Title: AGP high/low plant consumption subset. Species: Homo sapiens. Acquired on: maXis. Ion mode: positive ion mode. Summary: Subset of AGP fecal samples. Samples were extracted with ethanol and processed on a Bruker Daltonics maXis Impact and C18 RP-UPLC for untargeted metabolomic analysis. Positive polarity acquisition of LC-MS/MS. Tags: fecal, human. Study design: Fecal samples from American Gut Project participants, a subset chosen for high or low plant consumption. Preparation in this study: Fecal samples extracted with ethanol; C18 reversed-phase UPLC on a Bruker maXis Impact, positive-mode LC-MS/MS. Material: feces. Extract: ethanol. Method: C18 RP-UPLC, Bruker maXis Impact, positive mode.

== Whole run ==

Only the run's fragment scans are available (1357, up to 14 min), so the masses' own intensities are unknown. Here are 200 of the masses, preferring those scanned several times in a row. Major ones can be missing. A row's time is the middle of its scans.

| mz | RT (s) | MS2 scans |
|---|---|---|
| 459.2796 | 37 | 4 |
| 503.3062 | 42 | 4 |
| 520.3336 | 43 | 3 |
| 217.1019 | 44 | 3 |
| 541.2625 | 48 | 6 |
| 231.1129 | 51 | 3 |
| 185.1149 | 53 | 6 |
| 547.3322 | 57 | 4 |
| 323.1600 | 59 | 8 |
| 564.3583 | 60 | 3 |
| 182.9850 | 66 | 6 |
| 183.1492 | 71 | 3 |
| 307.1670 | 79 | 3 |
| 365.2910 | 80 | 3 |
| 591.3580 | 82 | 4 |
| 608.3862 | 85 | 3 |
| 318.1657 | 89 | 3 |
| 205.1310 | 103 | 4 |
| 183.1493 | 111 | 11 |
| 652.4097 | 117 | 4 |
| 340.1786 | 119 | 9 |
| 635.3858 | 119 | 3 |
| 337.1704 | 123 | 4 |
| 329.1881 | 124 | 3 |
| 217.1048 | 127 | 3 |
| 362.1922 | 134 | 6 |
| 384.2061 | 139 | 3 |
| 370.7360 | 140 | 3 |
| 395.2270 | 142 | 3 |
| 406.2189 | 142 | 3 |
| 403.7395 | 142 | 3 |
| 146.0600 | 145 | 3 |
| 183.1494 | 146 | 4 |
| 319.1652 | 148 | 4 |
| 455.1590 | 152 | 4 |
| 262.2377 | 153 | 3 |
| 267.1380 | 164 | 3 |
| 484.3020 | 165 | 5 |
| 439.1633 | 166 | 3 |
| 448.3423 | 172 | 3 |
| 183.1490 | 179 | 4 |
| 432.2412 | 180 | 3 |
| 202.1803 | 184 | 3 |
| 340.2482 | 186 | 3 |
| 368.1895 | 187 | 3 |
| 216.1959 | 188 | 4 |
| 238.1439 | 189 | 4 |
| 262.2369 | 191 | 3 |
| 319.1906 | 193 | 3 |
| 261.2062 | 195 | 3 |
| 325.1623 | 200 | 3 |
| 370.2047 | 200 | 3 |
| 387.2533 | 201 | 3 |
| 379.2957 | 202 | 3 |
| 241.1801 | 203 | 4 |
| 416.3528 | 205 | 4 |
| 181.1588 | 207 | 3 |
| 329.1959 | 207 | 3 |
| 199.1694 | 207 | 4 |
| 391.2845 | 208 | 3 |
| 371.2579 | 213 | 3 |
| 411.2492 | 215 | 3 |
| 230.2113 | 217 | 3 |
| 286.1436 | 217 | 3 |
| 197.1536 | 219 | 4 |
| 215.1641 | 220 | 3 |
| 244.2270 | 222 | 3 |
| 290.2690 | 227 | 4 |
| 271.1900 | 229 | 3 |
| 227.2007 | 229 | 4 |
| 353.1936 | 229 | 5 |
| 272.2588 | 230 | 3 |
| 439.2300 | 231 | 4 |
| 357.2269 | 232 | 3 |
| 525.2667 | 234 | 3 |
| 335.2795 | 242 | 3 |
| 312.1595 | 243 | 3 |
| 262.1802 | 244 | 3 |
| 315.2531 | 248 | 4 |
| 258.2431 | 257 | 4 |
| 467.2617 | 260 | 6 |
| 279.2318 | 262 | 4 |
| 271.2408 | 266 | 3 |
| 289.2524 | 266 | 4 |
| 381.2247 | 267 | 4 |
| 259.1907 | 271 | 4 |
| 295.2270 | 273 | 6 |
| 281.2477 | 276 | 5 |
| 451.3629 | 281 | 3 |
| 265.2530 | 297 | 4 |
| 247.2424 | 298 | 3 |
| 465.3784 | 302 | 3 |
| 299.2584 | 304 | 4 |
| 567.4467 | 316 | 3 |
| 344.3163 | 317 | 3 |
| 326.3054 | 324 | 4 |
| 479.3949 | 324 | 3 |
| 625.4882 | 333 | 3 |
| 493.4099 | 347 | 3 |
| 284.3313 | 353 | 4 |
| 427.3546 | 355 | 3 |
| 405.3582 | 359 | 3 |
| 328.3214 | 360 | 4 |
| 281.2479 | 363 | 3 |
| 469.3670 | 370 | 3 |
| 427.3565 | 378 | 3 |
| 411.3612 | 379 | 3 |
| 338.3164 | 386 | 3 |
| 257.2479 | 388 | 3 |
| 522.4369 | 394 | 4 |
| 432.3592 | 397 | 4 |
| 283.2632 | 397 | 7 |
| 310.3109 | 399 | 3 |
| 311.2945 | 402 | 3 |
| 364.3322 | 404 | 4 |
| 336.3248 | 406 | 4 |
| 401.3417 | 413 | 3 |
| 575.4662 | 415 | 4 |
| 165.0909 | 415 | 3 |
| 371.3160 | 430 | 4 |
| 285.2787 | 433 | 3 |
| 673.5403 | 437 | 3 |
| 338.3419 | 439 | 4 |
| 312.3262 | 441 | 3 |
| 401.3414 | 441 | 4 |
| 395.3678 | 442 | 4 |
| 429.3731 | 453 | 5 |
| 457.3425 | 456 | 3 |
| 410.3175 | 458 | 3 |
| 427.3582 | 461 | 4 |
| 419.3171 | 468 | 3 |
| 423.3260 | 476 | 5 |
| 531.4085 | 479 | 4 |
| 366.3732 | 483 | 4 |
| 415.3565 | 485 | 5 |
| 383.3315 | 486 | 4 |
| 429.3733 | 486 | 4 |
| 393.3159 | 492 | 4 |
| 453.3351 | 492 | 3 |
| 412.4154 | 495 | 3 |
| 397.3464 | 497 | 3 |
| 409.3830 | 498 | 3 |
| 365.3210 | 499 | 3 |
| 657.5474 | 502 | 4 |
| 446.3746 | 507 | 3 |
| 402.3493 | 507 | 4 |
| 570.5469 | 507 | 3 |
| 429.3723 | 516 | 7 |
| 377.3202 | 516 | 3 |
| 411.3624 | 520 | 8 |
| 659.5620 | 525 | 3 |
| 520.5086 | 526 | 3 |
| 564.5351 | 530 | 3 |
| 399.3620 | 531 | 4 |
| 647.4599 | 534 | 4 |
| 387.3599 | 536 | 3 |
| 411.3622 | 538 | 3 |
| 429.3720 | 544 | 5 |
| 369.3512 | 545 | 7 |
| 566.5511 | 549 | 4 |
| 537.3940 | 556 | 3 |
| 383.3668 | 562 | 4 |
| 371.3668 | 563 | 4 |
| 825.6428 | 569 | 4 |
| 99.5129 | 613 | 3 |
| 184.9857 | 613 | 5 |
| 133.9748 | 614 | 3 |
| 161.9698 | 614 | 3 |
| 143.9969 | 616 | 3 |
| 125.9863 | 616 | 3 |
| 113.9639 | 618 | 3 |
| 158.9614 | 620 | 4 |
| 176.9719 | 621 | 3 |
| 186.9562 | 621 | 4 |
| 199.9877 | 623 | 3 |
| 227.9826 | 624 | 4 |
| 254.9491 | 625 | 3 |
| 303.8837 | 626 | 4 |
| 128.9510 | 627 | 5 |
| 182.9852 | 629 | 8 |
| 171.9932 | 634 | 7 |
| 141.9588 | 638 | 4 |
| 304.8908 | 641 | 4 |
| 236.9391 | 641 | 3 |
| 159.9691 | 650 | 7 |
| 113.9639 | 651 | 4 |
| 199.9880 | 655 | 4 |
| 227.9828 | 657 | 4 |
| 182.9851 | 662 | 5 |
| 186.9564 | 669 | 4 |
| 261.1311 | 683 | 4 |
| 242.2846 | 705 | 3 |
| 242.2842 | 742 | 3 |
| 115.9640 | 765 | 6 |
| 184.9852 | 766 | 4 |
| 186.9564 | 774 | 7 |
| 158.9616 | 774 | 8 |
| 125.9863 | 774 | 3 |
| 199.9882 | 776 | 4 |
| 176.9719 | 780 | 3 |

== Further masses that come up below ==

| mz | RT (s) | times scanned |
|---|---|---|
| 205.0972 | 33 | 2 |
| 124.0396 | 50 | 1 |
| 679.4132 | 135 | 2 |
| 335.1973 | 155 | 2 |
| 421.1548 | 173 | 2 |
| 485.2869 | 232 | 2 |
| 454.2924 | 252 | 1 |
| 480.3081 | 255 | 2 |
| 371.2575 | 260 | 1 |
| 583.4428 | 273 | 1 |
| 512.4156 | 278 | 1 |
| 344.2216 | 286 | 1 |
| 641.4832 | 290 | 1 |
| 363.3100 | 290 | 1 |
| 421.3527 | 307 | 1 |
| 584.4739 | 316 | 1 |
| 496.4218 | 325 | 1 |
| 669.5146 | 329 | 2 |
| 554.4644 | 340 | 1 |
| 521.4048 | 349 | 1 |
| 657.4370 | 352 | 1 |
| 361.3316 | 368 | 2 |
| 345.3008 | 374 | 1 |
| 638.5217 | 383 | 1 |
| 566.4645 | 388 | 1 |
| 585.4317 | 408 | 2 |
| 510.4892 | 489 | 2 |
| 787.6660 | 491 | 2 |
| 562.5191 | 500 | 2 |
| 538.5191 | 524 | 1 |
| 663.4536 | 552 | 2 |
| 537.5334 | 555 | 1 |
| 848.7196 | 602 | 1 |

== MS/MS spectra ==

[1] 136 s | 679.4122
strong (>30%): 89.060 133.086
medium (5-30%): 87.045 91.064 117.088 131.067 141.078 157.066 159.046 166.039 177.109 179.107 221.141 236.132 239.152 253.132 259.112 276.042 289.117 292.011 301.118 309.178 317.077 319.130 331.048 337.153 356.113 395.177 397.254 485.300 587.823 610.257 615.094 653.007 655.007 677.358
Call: Likely HO-PEG15-OH, OCCOCCOCCOCCOCCOCCOCCOCCOCCOCCOCCOCCOCCOCCOCCO (C30H62O16, [M+H]+). A better scan would help confirm this. (p = 0.76).
Peak assignments: 87.045 = C4H7O2+; 89.060 = C4H9O2+ from *CCOCCO; 133.086 = C6H13O3+ from *CCOCCOCCO; 179.107 = C11H15O2+; 259.112 = C19H15O+
Structure candidates for C30H62O16 [M+H]+, most likely first: 76% HO-PEG15-OH, OCCOCCOCCOCCOCCOCCOCCOCCOCCOCCOCCOCCOCCOCCOCCO; 24% not listed

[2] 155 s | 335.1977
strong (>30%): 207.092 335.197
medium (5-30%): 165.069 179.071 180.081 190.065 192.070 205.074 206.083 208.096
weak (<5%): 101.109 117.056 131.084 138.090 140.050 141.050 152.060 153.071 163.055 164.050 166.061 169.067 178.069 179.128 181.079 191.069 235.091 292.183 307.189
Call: Likely CN1CCN(Cc2ccc(-c3ccccc3-c3nn[nH]n3)cc2)CC1 (C19H22N6, [M+H]+). (p = 0.73).
Peak assignments: 165.069 = C13H9+ (loss of C6H14N6); 180.081 = C13H10N+ (loss of C6H13N5); 190.065 = C14H8N+ (loss of C5H15N5); 207.092 = C14H11N2+ (loss of C5H12N4); 335.197 = C19H23N6+ precursor
Structure candidates for C19H22N6 [M+H]+, most likely first: 73% CN1CCN(Cc2ccc(-c3ccccc3-c3nn[nH]n3)cc2)CC1; 3% CCCCC(N)=NCc1ccc(-c2ccccc2-c2nn[nH]n2)cc1; 24% not listed

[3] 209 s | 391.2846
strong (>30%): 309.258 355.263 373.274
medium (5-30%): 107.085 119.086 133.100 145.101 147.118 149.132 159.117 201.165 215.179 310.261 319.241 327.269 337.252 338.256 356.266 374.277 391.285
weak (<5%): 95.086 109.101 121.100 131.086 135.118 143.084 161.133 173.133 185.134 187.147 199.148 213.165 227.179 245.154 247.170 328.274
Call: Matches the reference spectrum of 12-Ketolithocholic acid. Formula C24H38O4, ion [M+H]+, structure CC(CCC(=O)O)C1CCC2C3CCC4CC(O)CCC4(C)C3CC(=O)C12C.
Peak assignments: 95.086 = C7H11+; 107.085 = C8H11+; 109.101 = C8H13+; 119.086 = C9H11+; 131.086 = C10H11+; 133.100 = C10H13+; 135.118 = C10H15+; 145.101 = C11H13+; 147.118 = C11H15+; 149.132 = C11H17+; 159.117 = C12H15+; 161.133 = C12H17+; 173.133 = C13H17+; 187.147 = C14H19+; 199.148 = C15H19+ (loss of C9H20O4); 201.165 = C15H21+ (loss of C9H18O4); 213.165 = C16H21+ (loss of C8H18O4); 215.179 = C16H23+ (loss of C8H16O4); 227.179 = C17H23+ (loss of C7H16O4); 245.154 = C16H21O2+ (loss of C8H18O2); 309.258 = C23H33+; 319.241 = C24H31+; 327.269 = C23H35O+ (loss of CH2O2 + H2O); 337.252 = C24H33O+ (loss of 3 H2O); 355.263 = C24H35O2+ (loss of 2 H2O); 373.274 = C24H37O3+ (loss of H2O); 391.285 = C24H39O4+ precursor

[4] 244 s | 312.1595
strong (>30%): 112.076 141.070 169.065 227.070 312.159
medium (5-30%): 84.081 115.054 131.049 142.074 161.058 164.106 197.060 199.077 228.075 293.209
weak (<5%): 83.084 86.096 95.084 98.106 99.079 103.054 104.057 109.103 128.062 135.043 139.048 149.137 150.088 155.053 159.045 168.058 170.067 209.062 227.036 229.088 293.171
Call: Likely Piperettine, O=C(C=CC=CC=Cc1ccc2c(c1)OCO2)N1CCCCC1 (C19H21NO3, [M+H]+). (p = 0.70).
Peak assignments: 84.081 = C5H10N+ tetrahydropyridinium (piperidine type); 112.076 = C6H10NO+ from *C(=O)N1CCCCC1; 115.054 = C9H7+ (loss of C10H15NO3); 131.049 = C9H7O+ (loss of C10H15NO2); 141.070 = C11H9+ (loss of C8H13NO3); 169.065 = C12H9O+ (loss of C7H13NO2); 197.060 = C13H9O2+ (loss of C6H13NO); 199.077 = C13H11O2+ from *C=CC=CC=Cc1ccc2c(c1)OCO2; 227.070 = C14H11O3+ from *C(=O)C=CC=CC=Cc1ccc2c(c1)OCO2; 312.159 = C19H22NO3+ precursor
Structure candidates for C19H21NO3 [M+H]+, most likely first: 70% Piperettine, O=C(C=CC=CC=Cc1ccc2c(c1)OCO2)N1CCCCC1; 30% not listed

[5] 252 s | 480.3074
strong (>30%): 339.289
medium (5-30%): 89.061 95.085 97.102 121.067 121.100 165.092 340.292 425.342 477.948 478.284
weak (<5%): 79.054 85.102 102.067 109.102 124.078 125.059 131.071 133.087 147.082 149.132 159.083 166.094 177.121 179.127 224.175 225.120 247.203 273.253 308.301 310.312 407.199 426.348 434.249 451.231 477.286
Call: Level 3: LPE 18:1 | C23H46NO7P | [M+H]+. Double-bond position and branching are not determined.
Peak assignments: 95.085 = C7H11+; 97.102 = C7H13+; 133.087 = C6H13O3+; 339.289 = C21H39O3+ (loss of C2H8NO4P)

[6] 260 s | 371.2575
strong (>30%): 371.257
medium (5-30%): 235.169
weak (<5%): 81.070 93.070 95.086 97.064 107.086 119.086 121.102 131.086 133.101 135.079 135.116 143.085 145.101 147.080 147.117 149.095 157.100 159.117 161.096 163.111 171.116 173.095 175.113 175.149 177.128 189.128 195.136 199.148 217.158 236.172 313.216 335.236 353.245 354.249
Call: Likely 3-oxochola-4,6-dien-24-oate, CC(CCC(=O)O)C1CCC2C3C=CC4=CC(=O)CCC4(C)C3CCC12C (C24H34O3, [M+H]+). (p = 0.86).
Peak assignments: 81.070 = C6H9+; 93.070 = C7H9+; 95.086 = C7H11+; 97.064 = C6H9O+; 107.086 = C8H11+; 119.086 = C9H11+; 121.102 = C9H13+; 131.086 = C10H11+; 133.101 = C10H13+; 135.116 = C10H15+; 143.085 = C11H11+; 145.101 = C11H13+; 147.080 = C10H11O+; 147.117 = C11H15+; 149.095 = C10H13O+; 159.117 = C12H15+; 161.096 = C11H13O+; 163.111 = C11H15O+; 173.095 = C12H13O+ (loss of C12H22O2); 175.113 = C12H15O+ (loss of C12H20O2); 175.149 = C13H19+ (loss of C11H16O3); 177.128 = C12H17O+ (loss of C12H18O2); 189.128 = C13H17O+ (loss of C11H18O2); 199.148 = C15H19+ (loss of C9H16O3); 235.169 = C15H23O2+ (loss of C9H12O); 313.216 = C21H29O2+ (loss of C3H6O); 335.236 = C24H31O+ (loss of 2 H2O); 371.257 = C24H35O3+ precursor
Structure candidates for C24H34O3 [M+H]+, most likely first: 86% 3-oxochola-4,6-dien-24-oate, CC(CCC(=O)O)C1CCC2C3C=CC4=CC(=O)CCC4(C)C3CCC12C; 3% C=CCC1CC2=CC(=O)CCC2(C)C2CCC3(C)C(CC(=O)O)CCC3C12; 11% not listed

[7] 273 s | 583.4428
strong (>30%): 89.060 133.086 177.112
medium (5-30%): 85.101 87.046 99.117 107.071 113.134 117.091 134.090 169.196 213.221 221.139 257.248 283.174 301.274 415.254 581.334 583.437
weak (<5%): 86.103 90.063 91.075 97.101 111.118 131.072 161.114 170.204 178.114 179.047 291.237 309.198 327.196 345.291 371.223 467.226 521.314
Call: [M+H]+ of C30H62O10; a weak lead is Polidocanol, CCCCCCCCCCCCOCCOCCOCCOCCOCCOCCOCCOCCOCCO or something close to it. (p = 0.57).
Peak assignments: 85.101 = C6H13+; 89.060 = C4H9O2+; 99.117 = C7H15+; 107.071 = C4H11O3+; 113.134 = C8H17+; 117.091 = C6H13O2+; 133.086 = C6H13O3+; 169.196 = C12H25+; 177.112 = C8H17O4+; 213.221 = C14H29O+; 221.139 = C10H21O5+; 257.248 = C16H33O2+; 301.274 = C18H37O3+; 415.254 = C18H39O10+ (loss of C12H24); 583.437 = C30H63O10+ precursor

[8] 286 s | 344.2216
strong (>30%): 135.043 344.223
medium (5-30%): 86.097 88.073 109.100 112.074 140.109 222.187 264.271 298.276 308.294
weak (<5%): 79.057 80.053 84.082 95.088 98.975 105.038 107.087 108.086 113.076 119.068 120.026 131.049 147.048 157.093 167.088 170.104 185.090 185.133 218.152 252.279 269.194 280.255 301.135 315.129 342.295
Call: [M+H]+ of C21H29NO3; a weak lead is Piperolein B, O=C(CCCCCCC=Cc1ccc2c(c1)OCO2)N1CCCCC1 or something close to it. (p = 0.56).
Peak assignments: 84.082 = C5H10N+; 86.097 = C5H12N+; 109.100 = C8H13+; 131.049 = C9H7O+; 135.043 = C8H7O2+; 185.133 = C14H17+ (loss of C7H13NO3); 344.223 = C21H30NO3+ precursor
Structure candidates for C21H29NO3 [M+H]+, most likely first: 42% Piperolein B, O=C(CCCCCCC=Cc1ccc2c(c1)OCO2)N1CCCCC1; 7% O=C(CCCCCCCC=Cc1ccc2c(c1)OCO2)N1CCCC1; 51% not listed

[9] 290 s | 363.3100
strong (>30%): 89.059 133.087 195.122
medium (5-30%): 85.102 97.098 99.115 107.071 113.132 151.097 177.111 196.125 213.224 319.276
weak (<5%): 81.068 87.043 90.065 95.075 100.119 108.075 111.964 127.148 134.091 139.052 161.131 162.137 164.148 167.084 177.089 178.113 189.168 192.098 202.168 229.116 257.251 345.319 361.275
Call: [M+H]+ of C20H42O5; a weak lead is 3,6,9,12-Tetraoxatetracosan-1-ol, CCCCCCCCCCCCOCCOCCOCCOCCO or something close to it. (p = 0.57).
Peak assignments: 85.102 = C6H13+; 107.071 = C4H11O3+; 113.132 = C8H17+; 151.097 = C6H15O4+; 195.122 = C8H19O5+ (loss of C12H24)
Structure candidates for C20H42O5 [M+H]+, most likely first: 40% 3,6,9,12-Tetraoxatetracosan-1-ol, CCCCCCCCCCCCOCCOCCOCCOCCO; 60% not listed

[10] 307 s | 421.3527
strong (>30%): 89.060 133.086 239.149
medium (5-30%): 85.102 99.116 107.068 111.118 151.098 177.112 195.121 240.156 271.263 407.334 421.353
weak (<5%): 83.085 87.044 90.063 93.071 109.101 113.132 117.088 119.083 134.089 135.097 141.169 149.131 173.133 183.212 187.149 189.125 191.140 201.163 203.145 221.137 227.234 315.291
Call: [M+H]+ of C23H48O6; a weak lead is 2-[2-[2-[2-(2-tridecoxyethoxy)ethoxy]ethoxy]ethoxy]ethanol, CCCCCCCCCCCCCOCCOCCOCCOCCOCCO or something close to it. (p = 0.51).
Peak assignments: 83.085 = C6H11+; 85.102 = C6H13+; 99.116 = C7H15+; 151.098 = C6H15O4+; 173.133 = C13H17+; 187.149 = C14H19+; 239.149 = C10H23O6+ (loss of C13H26); 271.263 = C17H35O2+ (loss of C6H14O4); 421.353 = C23H49O6+ precursor
Structure candidates for C23H48O6 [M+H]+, most likely first: 27% 2-[2-[2-[2-(2-tridecoxyethoxy)ethoxy]ethoxy]ethoxy]ethanol, CCCCCCCCCCCCCOCCOCCOCCOCCOCCO; 4% CC(C)CC(C)CC(C)CC(C)COCCOCCOCCOCCOCCO; 3% CC(C)CC(C)CCCC(C)CCOCCOCCOCCOCCOCCO; 66% not listed

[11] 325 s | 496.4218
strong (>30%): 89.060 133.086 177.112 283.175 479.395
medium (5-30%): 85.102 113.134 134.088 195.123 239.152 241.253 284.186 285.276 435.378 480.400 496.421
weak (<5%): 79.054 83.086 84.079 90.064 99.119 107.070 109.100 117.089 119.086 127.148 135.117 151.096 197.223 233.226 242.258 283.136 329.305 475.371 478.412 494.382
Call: [M+NH4]+ of C26H54O7; a weak lead is 3,6,9,12,15,18-Hexaoxadotriacontan-1-ol, CCCCCCCCCCCCCCOCCOCCOCCOCCOCCOCCO or something close to it. (p = 0.52). Class: Organooxygen compounds.
Peak assignments: 79.054 = C6H7+; 85.102 = C6H13+; 127.148 = C9H19+; 195.123 = C8H19O5+; 241.253 = C16H33O+; 283.175 = C12H27O7+; 479.395 = C26H55O7+ (loss of NH3); 496.421 = C26H58NO7+ precursor
Structure candidates for C26H54O7 [M+NH4]+, most likely first: 38% 3,6,9,12,15,18-Hexaoxadotriacontan-1-ol, CCCCCCCCCCCCCCOCCOCCOCCOCCOCCOCCO; 62% not listed

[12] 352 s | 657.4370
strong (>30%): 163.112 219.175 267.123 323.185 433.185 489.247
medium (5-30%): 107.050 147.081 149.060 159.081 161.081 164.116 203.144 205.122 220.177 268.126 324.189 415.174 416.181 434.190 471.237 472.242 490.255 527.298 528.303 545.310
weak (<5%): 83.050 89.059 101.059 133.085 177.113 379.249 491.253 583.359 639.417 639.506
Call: Tentatively CC(C)(C)c1cc(CCC(=O)OCC(CO)(CO)COC(=O)CCc2cc(C(C)(C)C)c(O)c(C(C)(C)C)c2)cc(C(C)(C)C)c1O (C39H60O8, [M+H]+). (p = 0.62). Class: Benzene and substituted derivatives.
Peak assignments: 83.050 = C5H7O+; 107.050 = C7H7O+; 147.081 = C10H11O+; 149.060 = C9H9O2+; 159.081 = C11H11O+; 161.081 = C7H13O4+; 163.112 = C11H15O+; 203.144 = C14H19O+; 205.122 = C13H17O2+; 219.175 = C15H23O+; 267.123 = C14H19O5+; 323.185 = C18H27O5+; 379.249 = C22H35O5+; 415.174 = C23H27O7+; 433.185 = C23H29O8+; 471.237 = C27H35O7+ (loss of C12H26O); 489.247 = C27H37O8+ (loss of C12H24); 490.255 = C27H38O8+•; 545.310 = C31H45O8+ (loss of C8H16)
Structure candidates for C39H60O8 [M+H]+, most likely first: 62% CC(C)(C)c1cc(CCC(=O)OCC(CO)(CO)COC(=O)CCc2cc(C(C)(C)C)c(O)c(C(C)(C)C)c2)cc(C(C)(C)C)c1O; 7% CC(C)(C)c1cc(CCC(=O)OCC(C)(COC(=O)CCc2cc(C(C)(C)C)c(O)c(C(C)(C)C)c2)C(O)O)cc(C(C)(C)C)c1O; 31% not listed

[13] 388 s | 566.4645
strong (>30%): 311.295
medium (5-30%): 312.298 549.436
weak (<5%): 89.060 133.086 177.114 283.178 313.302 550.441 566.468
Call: Likely CCCCCCCCCCCCCCCCCC(=O)OCCOCCOCCOCCOCCOCCO or a close isomer (C30H60O8, [M+NH4]+). (p = 0.72).
Peak assignments: 311.295 = C20H39O2+; 549.436 = C30H61O8+ (loss of NH3); 566.468 = C30H64NO8+ precursor

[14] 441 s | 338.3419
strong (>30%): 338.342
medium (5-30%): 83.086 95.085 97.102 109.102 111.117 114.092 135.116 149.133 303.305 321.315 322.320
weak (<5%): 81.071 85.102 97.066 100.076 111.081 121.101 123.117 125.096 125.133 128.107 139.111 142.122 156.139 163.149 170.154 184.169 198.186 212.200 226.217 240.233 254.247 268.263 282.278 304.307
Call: [M+H]+ of FA 22:1 amide, C22H43NO; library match, given at the level the spectrum supports.
Peak assignments: 81.071 = C6H9+; 83.086 = C6H11+; 85.102 = C6H13+; 95.085 = C7H11+; 97.066 = C6H9O+; 97.102 = C7H13+; 100.076 = C5H10NO+; 109.102 = C8H13+; 111.081 = C7H11O+; 111.117 = C8H15+; 114.092 = C6H12NO+; 121.101 = C9H13+; 123.117 = C9H15+; 125.096 = C8H13O+; 125.133 = C9H17+; 128.107 = C7H14NO+; 135.116 = C10H15+; 139.111 = C9H15O+ (loss of C13H29N); 142.122 = C8H16NO+ (loss of C14H28); 149.133 = C11H17+; 156.139 = C9H18NO+ (loss of C13H26); 163.149 = C12H19+; 170.154 = C10H20NO+ (loss of C12H24); 184.169 = C11H22NO+ (loss of C11H22); 198.186 = C12H24NO+ (loss of C10H20); 226.217 = C14H28NO+ (loss of C8H16); 240.233 = C15H30NO+ (loss of C7H14); 254.247 = C16H32NO+ (loss of C6H12); 268.263 = C17H34NO+ (loss of C5H10); 303.305 = C22H39+ (loss of H2O + NH3); 321.315 = C22H41O+ (loss of NH3); 338.342 = C22H44NO+ precursor

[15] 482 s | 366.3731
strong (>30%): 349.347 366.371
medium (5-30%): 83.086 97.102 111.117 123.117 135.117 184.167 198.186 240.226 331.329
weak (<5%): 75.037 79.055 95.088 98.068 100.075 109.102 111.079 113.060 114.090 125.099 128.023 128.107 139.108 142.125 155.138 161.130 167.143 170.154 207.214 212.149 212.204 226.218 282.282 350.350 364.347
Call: Probably FA 24:1 amide, C24H47NO, as [M+H]+. (p = 0.74).
Peak assignments: 79.055 = C6H7+; 83.086 = C6H11+; 97.102 = C7H13+; 109.102 = C8H13+; 111.117 = C8H15+; 114.090 = C6H12NO+; 123.117 = C9H15+; 128.107 = C7H14NO+; 135.117 = C10H15+; 167.143 = C11H19O+ (loss of C13H29N); 170.154 = C10H20NO+ (loss of C14H28); 198.186 = C12H24NO+ (loss of C12H24); 349.347 = C24H45O+ (loss of NH3); 366.371 = C24H48NO+ precursor

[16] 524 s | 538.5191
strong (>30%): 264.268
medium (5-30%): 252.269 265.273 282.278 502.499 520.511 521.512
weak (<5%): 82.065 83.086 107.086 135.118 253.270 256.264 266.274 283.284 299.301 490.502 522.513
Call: [M+H]+ of Cer 18:1;O2/16:0, C34H67NO3 (rule-based lipid annotation).
Peak assignments: 252.269 = C17H34N+; 264.268 = C18H34N+; 282.278 = C18H36NO+; 502.499 = C34H64NO+ (loss of 2 H2O); 520.511 = C34H66NO2+ (loss of H2O)

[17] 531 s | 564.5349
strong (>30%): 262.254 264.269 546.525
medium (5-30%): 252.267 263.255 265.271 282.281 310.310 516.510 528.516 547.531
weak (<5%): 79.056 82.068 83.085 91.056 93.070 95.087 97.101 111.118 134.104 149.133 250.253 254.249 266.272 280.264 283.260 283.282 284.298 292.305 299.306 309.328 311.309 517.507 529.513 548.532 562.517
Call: Fragments are those of a ceramide. Mass fits Cer 36:2;O2, C36H69NO3, as [M+H]+.
Peak assignments: 262.254 = C18H32N+; 264.269 = C18H34N+; 282.281 = C18H36NO+; 310.310 = C20H40NO+; 528.516 = C36H66NO+ (loss of 2 H2O); 546.525 = C36H68NO2+ (loss of H2O)

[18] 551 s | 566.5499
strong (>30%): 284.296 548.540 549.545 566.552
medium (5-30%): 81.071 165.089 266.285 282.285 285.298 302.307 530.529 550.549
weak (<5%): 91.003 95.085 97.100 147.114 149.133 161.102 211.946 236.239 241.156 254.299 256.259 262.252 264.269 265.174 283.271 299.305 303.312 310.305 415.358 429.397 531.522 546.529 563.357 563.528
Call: A weak lead: Cer 36:1;O2, C36H71NO3, [M+H]+. A better scan would help confirm this. (p = 0.69).
Peak assignments: 81.071 = C6H9+; 95.085 = C7H11+; 262.252 = C18H32N+; 266.285 = C18H36N+; 284.296 = C18H38NO+; 530.529 = C36H68NO+ (loss of 2 H2O); 548.540 = C36H70NO2+ (loss of H2O); 566.552 = C36H72NO3+ precursor

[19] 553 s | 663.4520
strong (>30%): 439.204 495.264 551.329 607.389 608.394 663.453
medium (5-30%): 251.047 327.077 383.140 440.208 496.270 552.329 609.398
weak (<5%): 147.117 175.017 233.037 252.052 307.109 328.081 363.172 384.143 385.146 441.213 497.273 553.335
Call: Neutral formula C42H63O4P ([M+H]+); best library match Tris(2,4-di-tert-butylphenyl)phosphate, SMILES CC(C)(C)c1ccc(OP(=O)(Oc2ccc(C(C)(C)C)cc2C(C)(C)C)Oc2ccc(C(C)(C)C)cc2C(C)(C)C)c(C(C)(C)C)c1.
Peak assignments: 327.077 = C18H16O4P+; 383.140 = C22H24O4P+; 439.204 = C26H32O4P+; 495.264 = C30H40O4P+ (loss of C12H24); 551.329 = C34H48O4P+ (loss of C8H16); 607.389 = C38H56O4P+ (loss of C4H8); 663.453 = C42H64O4P+ precursor

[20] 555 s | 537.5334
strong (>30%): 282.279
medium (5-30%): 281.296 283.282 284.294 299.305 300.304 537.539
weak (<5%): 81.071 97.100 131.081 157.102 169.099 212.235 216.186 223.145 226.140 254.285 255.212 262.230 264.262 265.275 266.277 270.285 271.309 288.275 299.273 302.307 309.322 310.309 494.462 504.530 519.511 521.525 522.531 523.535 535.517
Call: [M+H]+ of C34H68N2O2; a weak lead is N-[2-(hexadecanoylamino)ethyl]hexadecanamide, CCCCCCCCCCCCCCCC(=O)NCCNC(=O)CCCCCCCCCCCCCCC or something close to it. (p = 0.65). Class: Fatty Acyls.
Peak assignments: 281.296 = C18H37N2+; 282.279 = C18H36NO+; 299.305 = C18H39N2O+; 537.539 = C34H69N2O2+ precursor

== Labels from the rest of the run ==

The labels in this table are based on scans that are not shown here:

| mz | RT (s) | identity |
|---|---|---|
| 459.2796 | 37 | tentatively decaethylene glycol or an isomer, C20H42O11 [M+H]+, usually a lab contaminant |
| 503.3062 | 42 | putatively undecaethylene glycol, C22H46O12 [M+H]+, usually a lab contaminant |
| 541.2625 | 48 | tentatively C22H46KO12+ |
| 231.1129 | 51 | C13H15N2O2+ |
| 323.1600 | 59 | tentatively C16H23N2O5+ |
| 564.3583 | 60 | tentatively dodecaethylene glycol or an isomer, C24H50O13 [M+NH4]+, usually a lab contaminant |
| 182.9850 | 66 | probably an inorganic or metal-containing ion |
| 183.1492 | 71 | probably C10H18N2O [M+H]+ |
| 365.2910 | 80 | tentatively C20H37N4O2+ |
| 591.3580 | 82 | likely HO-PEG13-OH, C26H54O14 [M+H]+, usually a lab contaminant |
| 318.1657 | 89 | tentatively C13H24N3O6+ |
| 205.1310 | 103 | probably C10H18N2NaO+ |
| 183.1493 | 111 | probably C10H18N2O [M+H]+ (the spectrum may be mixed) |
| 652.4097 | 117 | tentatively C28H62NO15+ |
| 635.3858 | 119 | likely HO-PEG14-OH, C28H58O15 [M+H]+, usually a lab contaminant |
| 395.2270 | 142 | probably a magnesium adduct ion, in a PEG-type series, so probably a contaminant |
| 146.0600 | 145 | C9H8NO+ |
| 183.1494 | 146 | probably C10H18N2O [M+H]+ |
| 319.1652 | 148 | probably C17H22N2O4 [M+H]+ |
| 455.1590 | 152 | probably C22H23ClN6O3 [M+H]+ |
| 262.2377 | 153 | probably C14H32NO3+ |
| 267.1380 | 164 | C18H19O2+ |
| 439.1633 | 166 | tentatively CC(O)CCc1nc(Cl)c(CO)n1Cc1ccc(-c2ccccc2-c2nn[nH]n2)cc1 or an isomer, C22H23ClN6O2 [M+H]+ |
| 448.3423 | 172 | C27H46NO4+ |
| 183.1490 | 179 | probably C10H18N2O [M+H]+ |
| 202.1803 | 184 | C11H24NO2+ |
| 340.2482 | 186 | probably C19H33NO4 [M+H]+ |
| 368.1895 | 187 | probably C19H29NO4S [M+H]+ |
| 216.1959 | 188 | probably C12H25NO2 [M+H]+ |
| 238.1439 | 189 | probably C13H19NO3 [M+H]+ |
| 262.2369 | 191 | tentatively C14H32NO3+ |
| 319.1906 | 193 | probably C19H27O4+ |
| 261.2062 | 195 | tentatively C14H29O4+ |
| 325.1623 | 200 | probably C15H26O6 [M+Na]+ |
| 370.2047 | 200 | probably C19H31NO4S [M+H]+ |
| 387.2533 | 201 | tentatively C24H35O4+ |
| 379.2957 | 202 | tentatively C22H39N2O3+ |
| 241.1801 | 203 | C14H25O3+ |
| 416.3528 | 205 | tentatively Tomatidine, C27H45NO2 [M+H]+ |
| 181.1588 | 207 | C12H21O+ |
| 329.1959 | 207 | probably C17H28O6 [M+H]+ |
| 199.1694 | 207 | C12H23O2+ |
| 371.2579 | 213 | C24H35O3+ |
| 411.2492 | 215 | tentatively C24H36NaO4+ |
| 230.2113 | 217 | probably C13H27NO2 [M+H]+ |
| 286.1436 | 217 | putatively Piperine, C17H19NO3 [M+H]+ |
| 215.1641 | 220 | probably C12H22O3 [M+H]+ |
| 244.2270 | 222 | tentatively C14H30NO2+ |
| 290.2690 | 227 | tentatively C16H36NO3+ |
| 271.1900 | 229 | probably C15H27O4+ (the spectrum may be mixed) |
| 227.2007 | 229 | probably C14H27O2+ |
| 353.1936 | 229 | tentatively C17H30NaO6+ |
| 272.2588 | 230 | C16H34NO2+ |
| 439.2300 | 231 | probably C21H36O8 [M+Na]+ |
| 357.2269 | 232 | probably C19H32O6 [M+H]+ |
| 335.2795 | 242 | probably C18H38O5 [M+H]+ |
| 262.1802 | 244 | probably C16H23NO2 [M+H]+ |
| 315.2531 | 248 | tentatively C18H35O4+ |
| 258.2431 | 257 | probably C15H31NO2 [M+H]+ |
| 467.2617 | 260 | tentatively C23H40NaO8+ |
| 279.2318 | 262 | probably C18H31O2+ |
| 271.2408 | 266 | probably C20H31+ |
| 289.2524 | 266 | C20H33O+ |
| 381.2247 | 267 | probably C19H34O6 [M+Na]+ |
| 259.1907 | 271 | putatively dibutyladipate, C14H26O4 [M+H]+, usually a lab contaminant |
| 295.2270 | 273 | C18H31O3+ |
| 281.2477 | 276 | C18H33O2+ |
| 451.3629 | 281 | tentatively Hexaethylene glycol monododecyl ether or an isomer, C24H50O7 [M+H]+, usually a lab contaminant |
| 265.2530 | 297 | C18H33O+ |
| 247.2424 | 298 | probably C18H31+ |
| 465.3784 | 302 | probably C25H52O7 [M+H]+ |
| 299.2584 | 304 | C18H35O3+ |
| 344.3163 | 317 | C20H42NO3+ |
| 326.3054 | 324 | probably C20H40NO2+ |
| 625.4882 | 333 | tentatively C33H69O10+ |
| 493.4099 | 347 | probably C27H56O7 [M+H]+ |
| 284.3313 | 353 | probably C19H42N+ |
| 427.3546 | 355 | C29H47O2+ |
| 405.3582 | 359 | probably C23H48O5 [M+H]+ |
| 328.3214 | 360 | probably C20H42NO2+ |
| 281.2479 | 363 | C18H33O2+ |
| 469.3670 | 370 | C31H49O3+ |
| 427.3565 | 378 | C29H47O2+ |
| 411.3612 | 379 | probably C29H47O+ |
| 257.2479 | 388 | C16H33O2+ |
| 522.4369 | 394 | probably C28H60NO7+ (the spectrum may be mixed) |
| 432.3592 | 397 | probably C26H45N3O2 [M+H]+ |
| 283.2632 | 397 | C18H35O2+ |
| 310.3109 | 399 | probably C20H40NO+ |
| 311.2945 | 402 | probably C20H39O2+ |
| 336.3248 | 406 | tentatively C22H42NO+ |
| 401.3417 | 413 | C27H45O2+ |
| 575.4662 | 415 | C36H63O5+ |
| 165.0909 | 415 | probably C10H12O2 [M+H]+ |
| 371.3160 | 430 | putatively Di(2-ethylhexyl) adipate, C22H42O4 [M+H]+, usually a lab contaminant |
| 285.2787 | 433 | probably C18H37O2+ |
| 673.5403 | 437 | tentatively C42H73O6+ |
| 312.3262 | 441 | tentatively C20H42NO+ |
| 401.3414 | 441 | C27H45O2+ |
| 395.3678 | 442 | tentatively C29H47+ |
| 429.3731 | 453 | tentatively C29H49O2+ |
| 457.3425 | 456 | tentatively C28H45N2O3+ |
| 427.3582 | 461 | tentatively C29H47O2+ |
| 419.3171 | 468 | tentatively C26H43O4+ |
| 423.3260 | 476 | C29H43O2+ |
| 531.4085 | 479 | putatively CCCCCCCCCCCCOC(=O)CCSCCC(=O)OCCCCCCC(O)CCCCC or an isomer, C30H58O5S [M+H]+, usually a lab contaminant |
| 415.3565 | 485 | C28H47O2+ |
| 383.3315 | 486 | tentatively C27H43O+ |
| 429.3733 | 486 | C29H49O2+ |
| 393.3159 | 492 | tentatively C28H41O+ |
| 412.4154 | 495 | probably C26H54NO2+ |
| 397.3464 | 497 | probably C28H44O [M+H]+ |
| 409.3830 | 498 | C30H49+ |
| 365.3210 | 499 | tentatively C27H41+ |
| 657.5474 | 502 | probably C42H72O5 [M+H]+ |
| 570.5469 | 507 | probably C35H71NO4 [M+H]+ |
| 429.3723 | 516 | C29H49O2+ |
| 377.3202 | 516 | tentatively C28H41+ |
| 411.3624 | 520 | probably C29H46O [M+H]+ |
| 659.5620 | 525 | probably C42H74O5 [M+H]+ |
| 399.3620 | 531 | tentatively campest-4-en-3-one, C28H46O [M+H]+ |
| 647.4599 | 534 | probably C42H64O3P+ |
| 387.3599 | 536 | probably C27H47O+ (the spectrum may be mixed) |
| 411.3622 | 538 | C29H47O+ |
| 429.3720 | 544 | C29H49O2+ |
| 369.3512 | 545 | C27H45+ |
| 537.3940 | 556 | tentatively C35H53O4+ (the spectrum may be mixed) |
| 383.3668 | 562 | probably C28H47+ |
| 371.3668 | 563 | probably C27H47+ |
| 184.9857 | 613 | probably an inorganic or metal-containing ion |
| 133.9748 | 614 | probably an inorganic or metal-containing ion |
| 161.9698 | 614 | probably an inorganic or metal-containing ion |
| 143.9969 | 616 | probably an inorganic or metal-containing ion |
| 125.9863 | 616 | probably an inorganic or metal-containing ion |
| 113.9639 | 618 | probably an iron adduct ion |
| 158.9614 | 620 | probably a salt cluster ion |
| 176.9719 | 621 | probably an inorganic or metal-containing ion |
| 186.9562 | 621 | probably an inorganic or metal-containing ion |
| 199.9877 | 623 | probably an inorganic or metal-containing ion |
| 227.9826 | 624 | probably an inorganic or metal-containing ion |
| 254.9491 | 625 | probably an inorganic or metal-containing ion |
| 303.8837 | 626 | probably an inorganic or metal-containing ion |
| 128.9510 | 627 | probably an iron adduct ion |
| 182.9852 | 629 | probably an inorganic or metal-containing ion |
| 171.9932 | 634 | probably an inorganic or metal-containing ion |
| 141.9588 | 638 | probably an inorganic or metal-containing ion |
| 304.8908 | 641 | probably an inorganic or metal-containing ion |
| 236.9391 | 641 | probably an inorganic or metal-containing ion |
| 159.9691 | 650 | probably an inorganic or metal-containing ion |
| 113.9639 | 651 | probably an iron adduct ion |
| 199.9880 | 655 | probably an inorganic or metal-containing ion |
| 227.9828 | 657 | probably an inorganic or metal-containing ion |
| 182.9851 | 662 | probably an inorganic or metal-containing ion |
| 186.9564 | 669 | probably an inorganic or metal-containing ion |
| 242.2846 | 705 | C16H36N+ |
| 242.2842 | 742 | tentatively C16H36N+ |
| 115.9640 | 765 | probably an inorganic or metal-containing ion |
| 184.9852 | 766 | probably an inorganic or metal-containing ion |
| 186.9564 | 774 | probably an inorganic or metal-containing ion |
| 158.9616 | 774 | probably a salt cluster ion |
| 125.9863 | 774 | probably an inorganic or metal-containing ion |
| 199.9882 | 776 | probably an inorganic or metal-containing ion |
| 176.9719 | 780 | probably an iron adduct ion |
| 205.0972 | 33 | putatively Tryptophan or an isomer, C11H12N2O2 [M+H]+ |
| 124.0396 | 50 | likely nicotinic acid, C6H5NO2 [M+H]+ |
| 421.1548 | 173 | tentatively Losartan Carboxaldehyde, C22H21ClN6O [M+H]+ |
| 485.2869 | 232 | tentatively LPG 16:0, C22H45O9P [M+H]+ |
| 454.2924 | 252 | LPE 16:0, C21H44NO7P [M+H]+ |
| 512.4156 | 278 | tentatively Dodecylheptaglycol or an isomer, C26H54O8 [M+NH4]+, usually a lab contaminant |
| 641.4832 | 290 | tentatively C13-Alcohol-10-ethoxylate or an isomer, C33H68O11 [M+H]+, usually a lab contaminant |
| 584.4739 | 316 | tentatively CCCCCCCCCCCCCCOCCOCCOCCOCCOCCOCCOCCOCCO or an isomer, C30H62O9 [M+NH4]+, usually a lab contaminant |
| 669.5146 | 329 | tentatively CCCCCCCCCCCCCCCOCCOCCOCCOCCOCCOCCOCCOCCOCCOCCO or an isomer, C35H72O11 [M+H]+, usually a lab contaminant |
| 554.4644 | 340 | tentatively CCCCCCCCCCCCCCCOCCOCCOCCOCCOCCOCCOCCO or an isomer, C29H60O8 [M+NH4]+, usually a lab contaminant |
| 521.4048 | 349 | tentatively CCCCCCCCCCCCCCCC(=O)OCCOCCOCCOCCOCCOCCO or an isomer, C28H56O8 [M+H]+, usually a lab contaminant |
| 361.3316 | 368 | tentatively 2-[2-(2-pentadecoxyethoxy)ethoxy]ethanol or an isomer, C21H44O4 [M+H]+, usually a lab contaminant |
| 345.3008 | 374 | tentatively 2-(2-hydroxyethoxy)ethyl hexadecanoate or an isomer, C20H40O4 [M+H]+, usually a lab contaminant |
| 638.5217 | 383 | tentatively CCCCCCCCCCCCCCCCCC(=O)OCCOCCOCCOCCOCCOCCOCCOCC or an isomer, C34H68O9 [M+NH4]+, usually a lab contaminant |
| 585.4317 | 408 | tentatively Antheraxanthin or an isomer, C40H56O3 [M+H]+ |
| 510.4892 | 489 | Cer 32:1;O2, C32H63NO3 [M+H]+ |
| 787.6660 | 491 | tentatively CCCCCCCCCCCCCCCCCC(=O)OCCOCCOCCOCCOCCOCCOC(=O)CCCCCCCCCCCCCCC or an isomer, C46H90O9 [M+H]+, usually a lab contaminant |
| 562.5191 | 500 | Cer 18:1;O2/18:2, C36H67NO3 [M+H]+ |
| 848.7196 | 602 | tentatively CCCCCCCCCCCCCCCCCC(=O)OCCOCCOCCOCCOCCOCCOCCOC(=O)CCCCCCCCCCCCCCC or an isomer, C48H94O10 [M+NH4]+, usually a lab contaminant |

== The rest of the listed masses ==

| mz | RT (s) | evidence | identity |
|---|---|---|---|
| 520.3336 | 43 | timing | probably [M+NH4]+ of the molecule that gives 503.3062 (putatively undecaethylene glycol), usually a lab contaminant |
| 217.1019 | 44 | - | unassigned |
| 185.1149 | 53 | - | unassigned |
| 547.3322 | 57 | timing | probably [M+H]+ of the molecule that gives 564.3583 (tentatively dodecaethylene glycol or an isomer), usually a lab contaminant |
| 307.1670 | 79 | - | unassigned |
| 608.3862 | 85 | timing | probably [M+NH4]+ of the molecule that gives 591.3580 (likely HO-PEG13-OH), usually a lab contaminant |
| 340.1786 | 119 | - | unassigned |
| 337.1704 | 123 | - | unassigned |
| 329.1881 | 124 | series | likely a PEG-type polymer or detergent, one of a series with steps of C2H4O |
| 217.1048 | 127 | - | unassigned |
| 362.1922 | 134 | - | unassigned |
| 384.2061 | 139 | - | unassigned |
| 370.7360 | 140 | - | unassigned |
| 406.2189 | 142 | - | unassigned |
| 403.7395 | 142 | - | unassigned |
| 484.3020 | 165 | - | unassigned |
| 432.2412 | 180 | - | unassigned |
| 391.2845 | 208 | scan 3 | putatively 12-Ketolithocholic acid, C24H38O4 [M+H]+ |
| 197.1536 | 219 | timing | probably [M+H-H2O]+ of the molecule that gives 215.1641 (C12H22O3) |
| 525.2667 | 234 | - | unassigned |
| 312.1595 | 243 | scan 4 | likely Piperettine, C19H21NO3 [M+H]+ |
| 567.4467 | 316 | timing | probably [M+H]+ of the molecule that gives 584.4739 (tentatively CCCCCCCCCCCCCCOCCOCCOCCOCCOCCOCCOCCOCCO or an isomer), usually a lab contaminant |
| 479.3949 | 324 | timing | probably [M+H]+ of the molecule that gives 496.4218 (tentatively 3,6,9,12,15,18-Hexaoxadotriacontan-1-ol or an isomer), usually a lab contaminant |
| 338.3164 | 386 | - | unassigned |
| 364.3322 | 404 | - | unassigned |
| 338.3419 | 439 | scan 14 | putatively FA 22:1 amide, C22H43NO [M+H]+, usually a lab contaminant |
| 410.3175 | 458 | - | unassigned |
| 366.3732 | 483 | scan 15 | likely FA 24:1 amide, C24H47NO [M+H]+, usually a lab contaminant |
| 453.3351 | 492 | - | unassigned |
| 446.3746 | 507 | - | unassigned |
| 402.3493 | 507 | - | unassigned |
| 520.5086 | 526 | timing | probably [M+H-H2O]+ of the molecule that gives 538.5191 (Cer 18:1;O2/16:0) |
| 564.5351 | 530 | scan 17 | Cer 36:2;O2, C36H69NO3 [M+H]+ |
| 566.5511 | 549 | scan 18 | tentatively Cer 36:1;O2, C36H71NO3 [M+H]+ |
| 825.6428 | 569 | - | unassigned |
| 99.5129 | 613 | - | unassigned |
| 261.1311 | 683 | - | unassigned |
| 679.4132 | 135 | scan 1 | likely HO-PEG15-OH, C30H62O16 [M+H]+, usually a lab contaminant |
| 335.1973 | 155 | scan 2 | likely CN1CCN(Cc2ccc(-c3ccccc3-c3nn[nH]n3)cc2)CC1, C19H22N6 [M+H]+ |
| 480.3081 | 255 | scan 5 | LPE 18:1, C23H46NO7P [M+H]+ |
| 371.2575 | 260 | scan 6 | likely 3-oxochola-4,6-dien-24-oate, C24H34O3 [M+H]+ |
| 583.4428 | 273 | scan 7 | tentatively Polidocanol or an isomer, C30H62O10 [M+H]+, usually a lab contaminant |
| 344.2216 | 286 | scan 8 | tentatively Piperolein B or an isomer, C21H29NO3 [M+H]+ |
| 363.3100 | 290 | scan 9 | tentatively 3,6,9,12-Tetraoxatetracosan-1-ol or an isomer, C20H42O5 [M+H]+, usually a lab contaminant |
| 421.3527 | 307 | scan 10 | tentatively 2-[2-[2-[2-(2-tridecoxyethoxy)ethoxy]ethoxy]ethoxy]ethanol or an isomer, C23H48O6 [M+H]+, usually a lab contaminant |
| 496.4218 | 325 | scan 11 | tentatively 3,6,9,12,15,18-Hexaoxadotriacontan-1-ol or an isomer, C26H54O7 [M+NH4]+, usually a lab contaminant |
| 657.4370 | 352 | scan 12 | tentatively CC(C)(C)c1cc(CCC(=O)OCC(CO)(CO)COC(=O)CCc2cc(C(C)(C)C)c(O)c(C(C)(C)C)c2)cc(C(C)(C)C)c1O, C39H60O8 [M+H]+, usually a lab contaminant |
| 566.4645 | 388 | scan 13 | likely CCCCCCCCCCCCCCCCCC(=O)OCCOCCOCCOCCOCCOCCO or an isomer, C30H60O8 [M+NH4]+, usually a lab contaminant |
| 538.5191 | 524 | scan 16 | Cer 18:1;O2/16:0, C34H67NO3 [M+H]+ |
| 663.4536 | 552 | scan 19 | putatively Tris(2,4-di-tert-butylphenyl)phosphate, C42H63O4P [M+H]+, usually a lab contaminant |
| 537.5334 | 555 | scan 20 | tentatively N-[2-(hexadecanoylamino)ethyl]hexadecanamide or an isomer, C34H68N2O2 [M+H]+, usually a lab contaminant |

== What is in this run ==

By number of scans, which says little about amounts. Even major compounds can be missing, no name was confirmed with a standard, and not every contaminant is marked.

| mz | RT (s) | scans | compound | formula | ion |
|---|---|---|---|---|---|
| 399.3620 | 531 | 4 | tentatively campest-4-en-3-one | C28H46O | [M+H]+ |
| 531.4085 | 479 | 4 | putatively CCCCCCCCCCCCOC(=O)CCSCCC(=O)OCCCCCCC(O)CCCCC or an isomer, usually a lab contaminant | C30H58O5S | [M+H]+ |
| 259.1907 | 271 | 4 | putatively dibutyladipate, usually a lab contaminant | C14H26O4 | [M+H]+ |
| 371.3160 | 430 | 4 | putatively Di(2-ethylhexyl) adipate, usually a lab contaminant | C22H42O4 | [M+H]+ |
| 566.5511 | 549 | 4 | tentatively Cer 36:1;O2 | C36H71NO3 | [M+H]+ |
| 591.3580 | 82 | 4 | likely HO-PEG13-OH, usually a lab contaminant | C26H54O14 | [M+H]+ |
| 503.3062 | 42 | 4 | putatively undecaethylene glycol, usually a lab contaminant | C22H46O12 | [M+H]+ |
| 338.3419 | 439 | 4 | putatively FA 22:1 amide, usually a lab contaminant | C22H43NO | [M+H]+ |
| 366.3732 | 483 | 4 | likely FA 24:1 amide, usually a lab contaminant | C24H47NO | [M+H]+ |
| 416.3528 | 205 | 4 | tentatively Tomatidine | C27H45NO2 | [M+H]+ |
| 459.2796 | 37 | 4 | tentatively decaethylene glycol or an isomer, usually a lab contaminant | C20H42O11 | [M+H]+ |
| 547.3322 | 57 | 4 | tentatively dodecaethylene glycol or an isomer, usually a lab contaminant | C24H50O13 | probably [M+H]+ |
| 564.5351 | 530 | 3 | Cer 36:2;O2 | C36H69NO3 | [M+H]+ |
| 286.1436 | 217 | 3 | putatively Piperine | C17H19NO3 | [M+H]+ |
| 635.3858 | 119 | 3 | likely HO-PEG14-OH, usually a lab contaminant | C28H58O15 | [M+H]+ |
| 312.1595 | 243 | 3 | likely Piperettine | C19H21NO3 | [M+H]+ |
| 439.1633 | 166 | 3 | tentatively CC(O)CCc1nc(Cl)c(CO)n1Cc1ccc(-c2ccccc2-c2nn[nH]n2)cc1 or an isomer | C22H23ClN6O2 | [M+H]+ |
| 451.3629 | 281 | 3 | tentatively Hexaethylene glycol monododecyl ether or an isomer, usually a lab contaminant | C24H50O7 | [M+H]+ |
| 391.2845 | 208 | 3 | putatively 12-Ketolithocholic acid | C24H38O4 | [M+H]+ |
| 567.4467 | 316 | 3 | tentatively CCCCCCCCCCCCCCOCCOCCOCCOCCOCCOCCOCCOCCO or an isomer, usually a lab contaminant | C30H62O9 | probably [M+H]+ |
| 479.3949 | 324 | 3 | tentatively 3,6,9,12,15,18-Hexaoxadotriacontan-1-ol or an isomer, usually a lab contaminant | C26H54O7 | probably [M+H]+ |
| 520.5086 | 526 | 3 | Cer 18:1;O2/16:0 | C34H67NO3 | probably [M+H-H2O]+ |
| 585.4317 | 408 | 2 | tentatively Antheraxanthin or an isomer | C40H56O3 | [M+H]+ |
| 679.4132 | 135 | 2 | likely HO-PEG15-OH, usually a lab contaminant | C30H62O16 | [M+H]+ |
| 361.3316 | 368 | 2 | tentatively 2-[2-(2-pentadecoxyethoxy)ethoxy]ethanol or an isomer, usually a lab contaminant | C21H44O4 | [M+H]+ |
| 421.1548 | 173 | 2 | tentatively Losartan Carboxaldehyde | C22H21ClN6O | [M+H]+ |
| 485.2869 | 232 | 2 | tentatively LPG 16:0 | C22H45O9P | [M+H]+ |
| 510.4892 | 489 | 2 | Cer 32:1;O2 | C32H63NO3 | [M+H]+ |
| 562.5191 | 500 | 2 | Cer 18:1;O2/18:2 | C36H67NO3 | [M+H]+ |
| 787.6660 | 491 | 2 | tentatively CCCCCCCCCCCCCCCCCC(=O)OCCOCCOCCOCCOCCOCCOC(=O)CCCCCCCCCCCCCCC or an isomer, usually a lab contaminant | C46H90O9 | [M+H]+ |
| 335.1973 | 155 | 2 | likely CN1CCN(Cc2ccc(-c3ccccc3-c3nn[nH]n3)cc2)CC1 | C19H22N6 | [M+H]+ |
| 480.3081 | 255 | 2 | LPE 18:1 | C23H46NO7P | [M+H]+ |
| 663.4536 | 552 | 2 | putatively Tris(2,4-di-tert-butylphenyl)phosphate, usually a lab contaminant | C42H63O4P | [M+H]+ |
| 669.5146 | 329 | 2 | tentatively CCCCCCCCCCCCCCCOCCOCCOCCOCCOCCOCCOCCOCCOCCOCCO or an isomer, usually a lab contaminant | C35H72O11 | [M+H]+ |
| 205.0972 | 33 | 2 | putatively Tryptophan or an isomer | C11H12N2O2 | [M+H]+ |
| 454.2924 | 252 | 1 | LPE 16:0 | C21H44NO7P | [M+H]+ |
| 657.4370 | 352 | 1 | tentatively CC(C)(C)c1cc(CCC(=O)OCC(CO)(CO)COC(=O)CCc2cc(C(C)(C)C)c(O)c(C(C)(C)C)c2)cc(C(C)(C)C)c1O, usually a lab contaminant | C39H60O8 | [M+H]+ |
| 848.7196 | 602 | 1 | tentatively CCCCCCCCCCCCCCCCCC(=O)OCCOCCOCCOCCOCCOCCOCCOC(=O)CCCCCCCCCCCCCCC or an isomer, usually a lab contaminant | C48H94O10 | [M+NH4]+ |
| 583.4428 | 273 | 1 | tentatively Polidocanol or an isomer, usually a lab contaminant | C30H62O10 | [M+H]+ |
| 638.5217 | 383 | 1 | tentatively CCCCCCCCCCCCCCCCCC(=O)OCCOCCOCCOCCOCCOCCOCCOCC or an isomer, usually a lab contaminant | C34H68O9 | [M+NH4]+ |
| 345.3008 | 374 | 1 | tentatively 2-(2-hydroxyethoxy)ethyl hexadecanoate or an isomer, usually a lab contaminant | C20H40O4 | [M+H]+ |
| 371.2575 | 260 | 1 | likely 3-oxochola-4,6-dien-24-oate | C24H34O3 | [M+H]+ |
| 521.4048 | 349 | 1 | tentatively CCCCCCCCCCCCCCCC(=O)OCCOCCOCCOCCOCCOCCO or an isomer, usually a lab contaminant | C28H56O8 | [M+H]+ |
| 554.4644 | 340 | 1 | tentatively CCCCCCCCCCCCCCCOCCOCCOCCOCCOCCOCCOCCO or an isomer, usually a lab contaminant | C29H60O8 | [M+NH4]+ |
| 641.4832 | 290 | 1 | tentatively C13-Alcohol-10-ethoxylate or an isomer, usually a lab contaminant | C33H68O11 | [M+H]+ |
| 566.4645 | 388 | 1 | likely CCCCCCCCCCCCCCCCCC(=O)OCCOCCOCCOCCOCCOCCO or an isomer, usually a lab contaminant | C30H60O8 | [M+NH4]+ |
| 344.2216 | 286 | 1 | tentatively Piperolein B or an isomer | C21H29NO3 | [M+H]+ |
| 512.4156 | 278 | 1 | tentatively Dodecylheptaglycol or an isomer, usually a lab contaminant | C26H54O8 | [M+NH4]+ |
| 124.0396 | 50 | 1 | likely nicotinic acid | C6H5NO2 | [M+H]+ |
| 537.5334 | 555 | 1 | tentatively N-[2-(hexadecanoylamino)ethyl]hexadecanamide or an isomer, usually a lab contaminant | C34H68N2O2 | [M+H]+ |
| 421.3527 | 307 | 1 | tentatively 2-[2-[2-[2-(2-tridecoxyethoxy)ethoxy]ethoxy]ethoxy]ethanol or an isomer, usually a lab contaminant | C23H48O6 | [M+H]+ |
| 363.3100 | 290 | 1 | tentatively 3,6,9,12-Tetraoxatetracosan-1-ol or an isomer, usually a lab contaminant | C20H42O5 | [M+H]+ |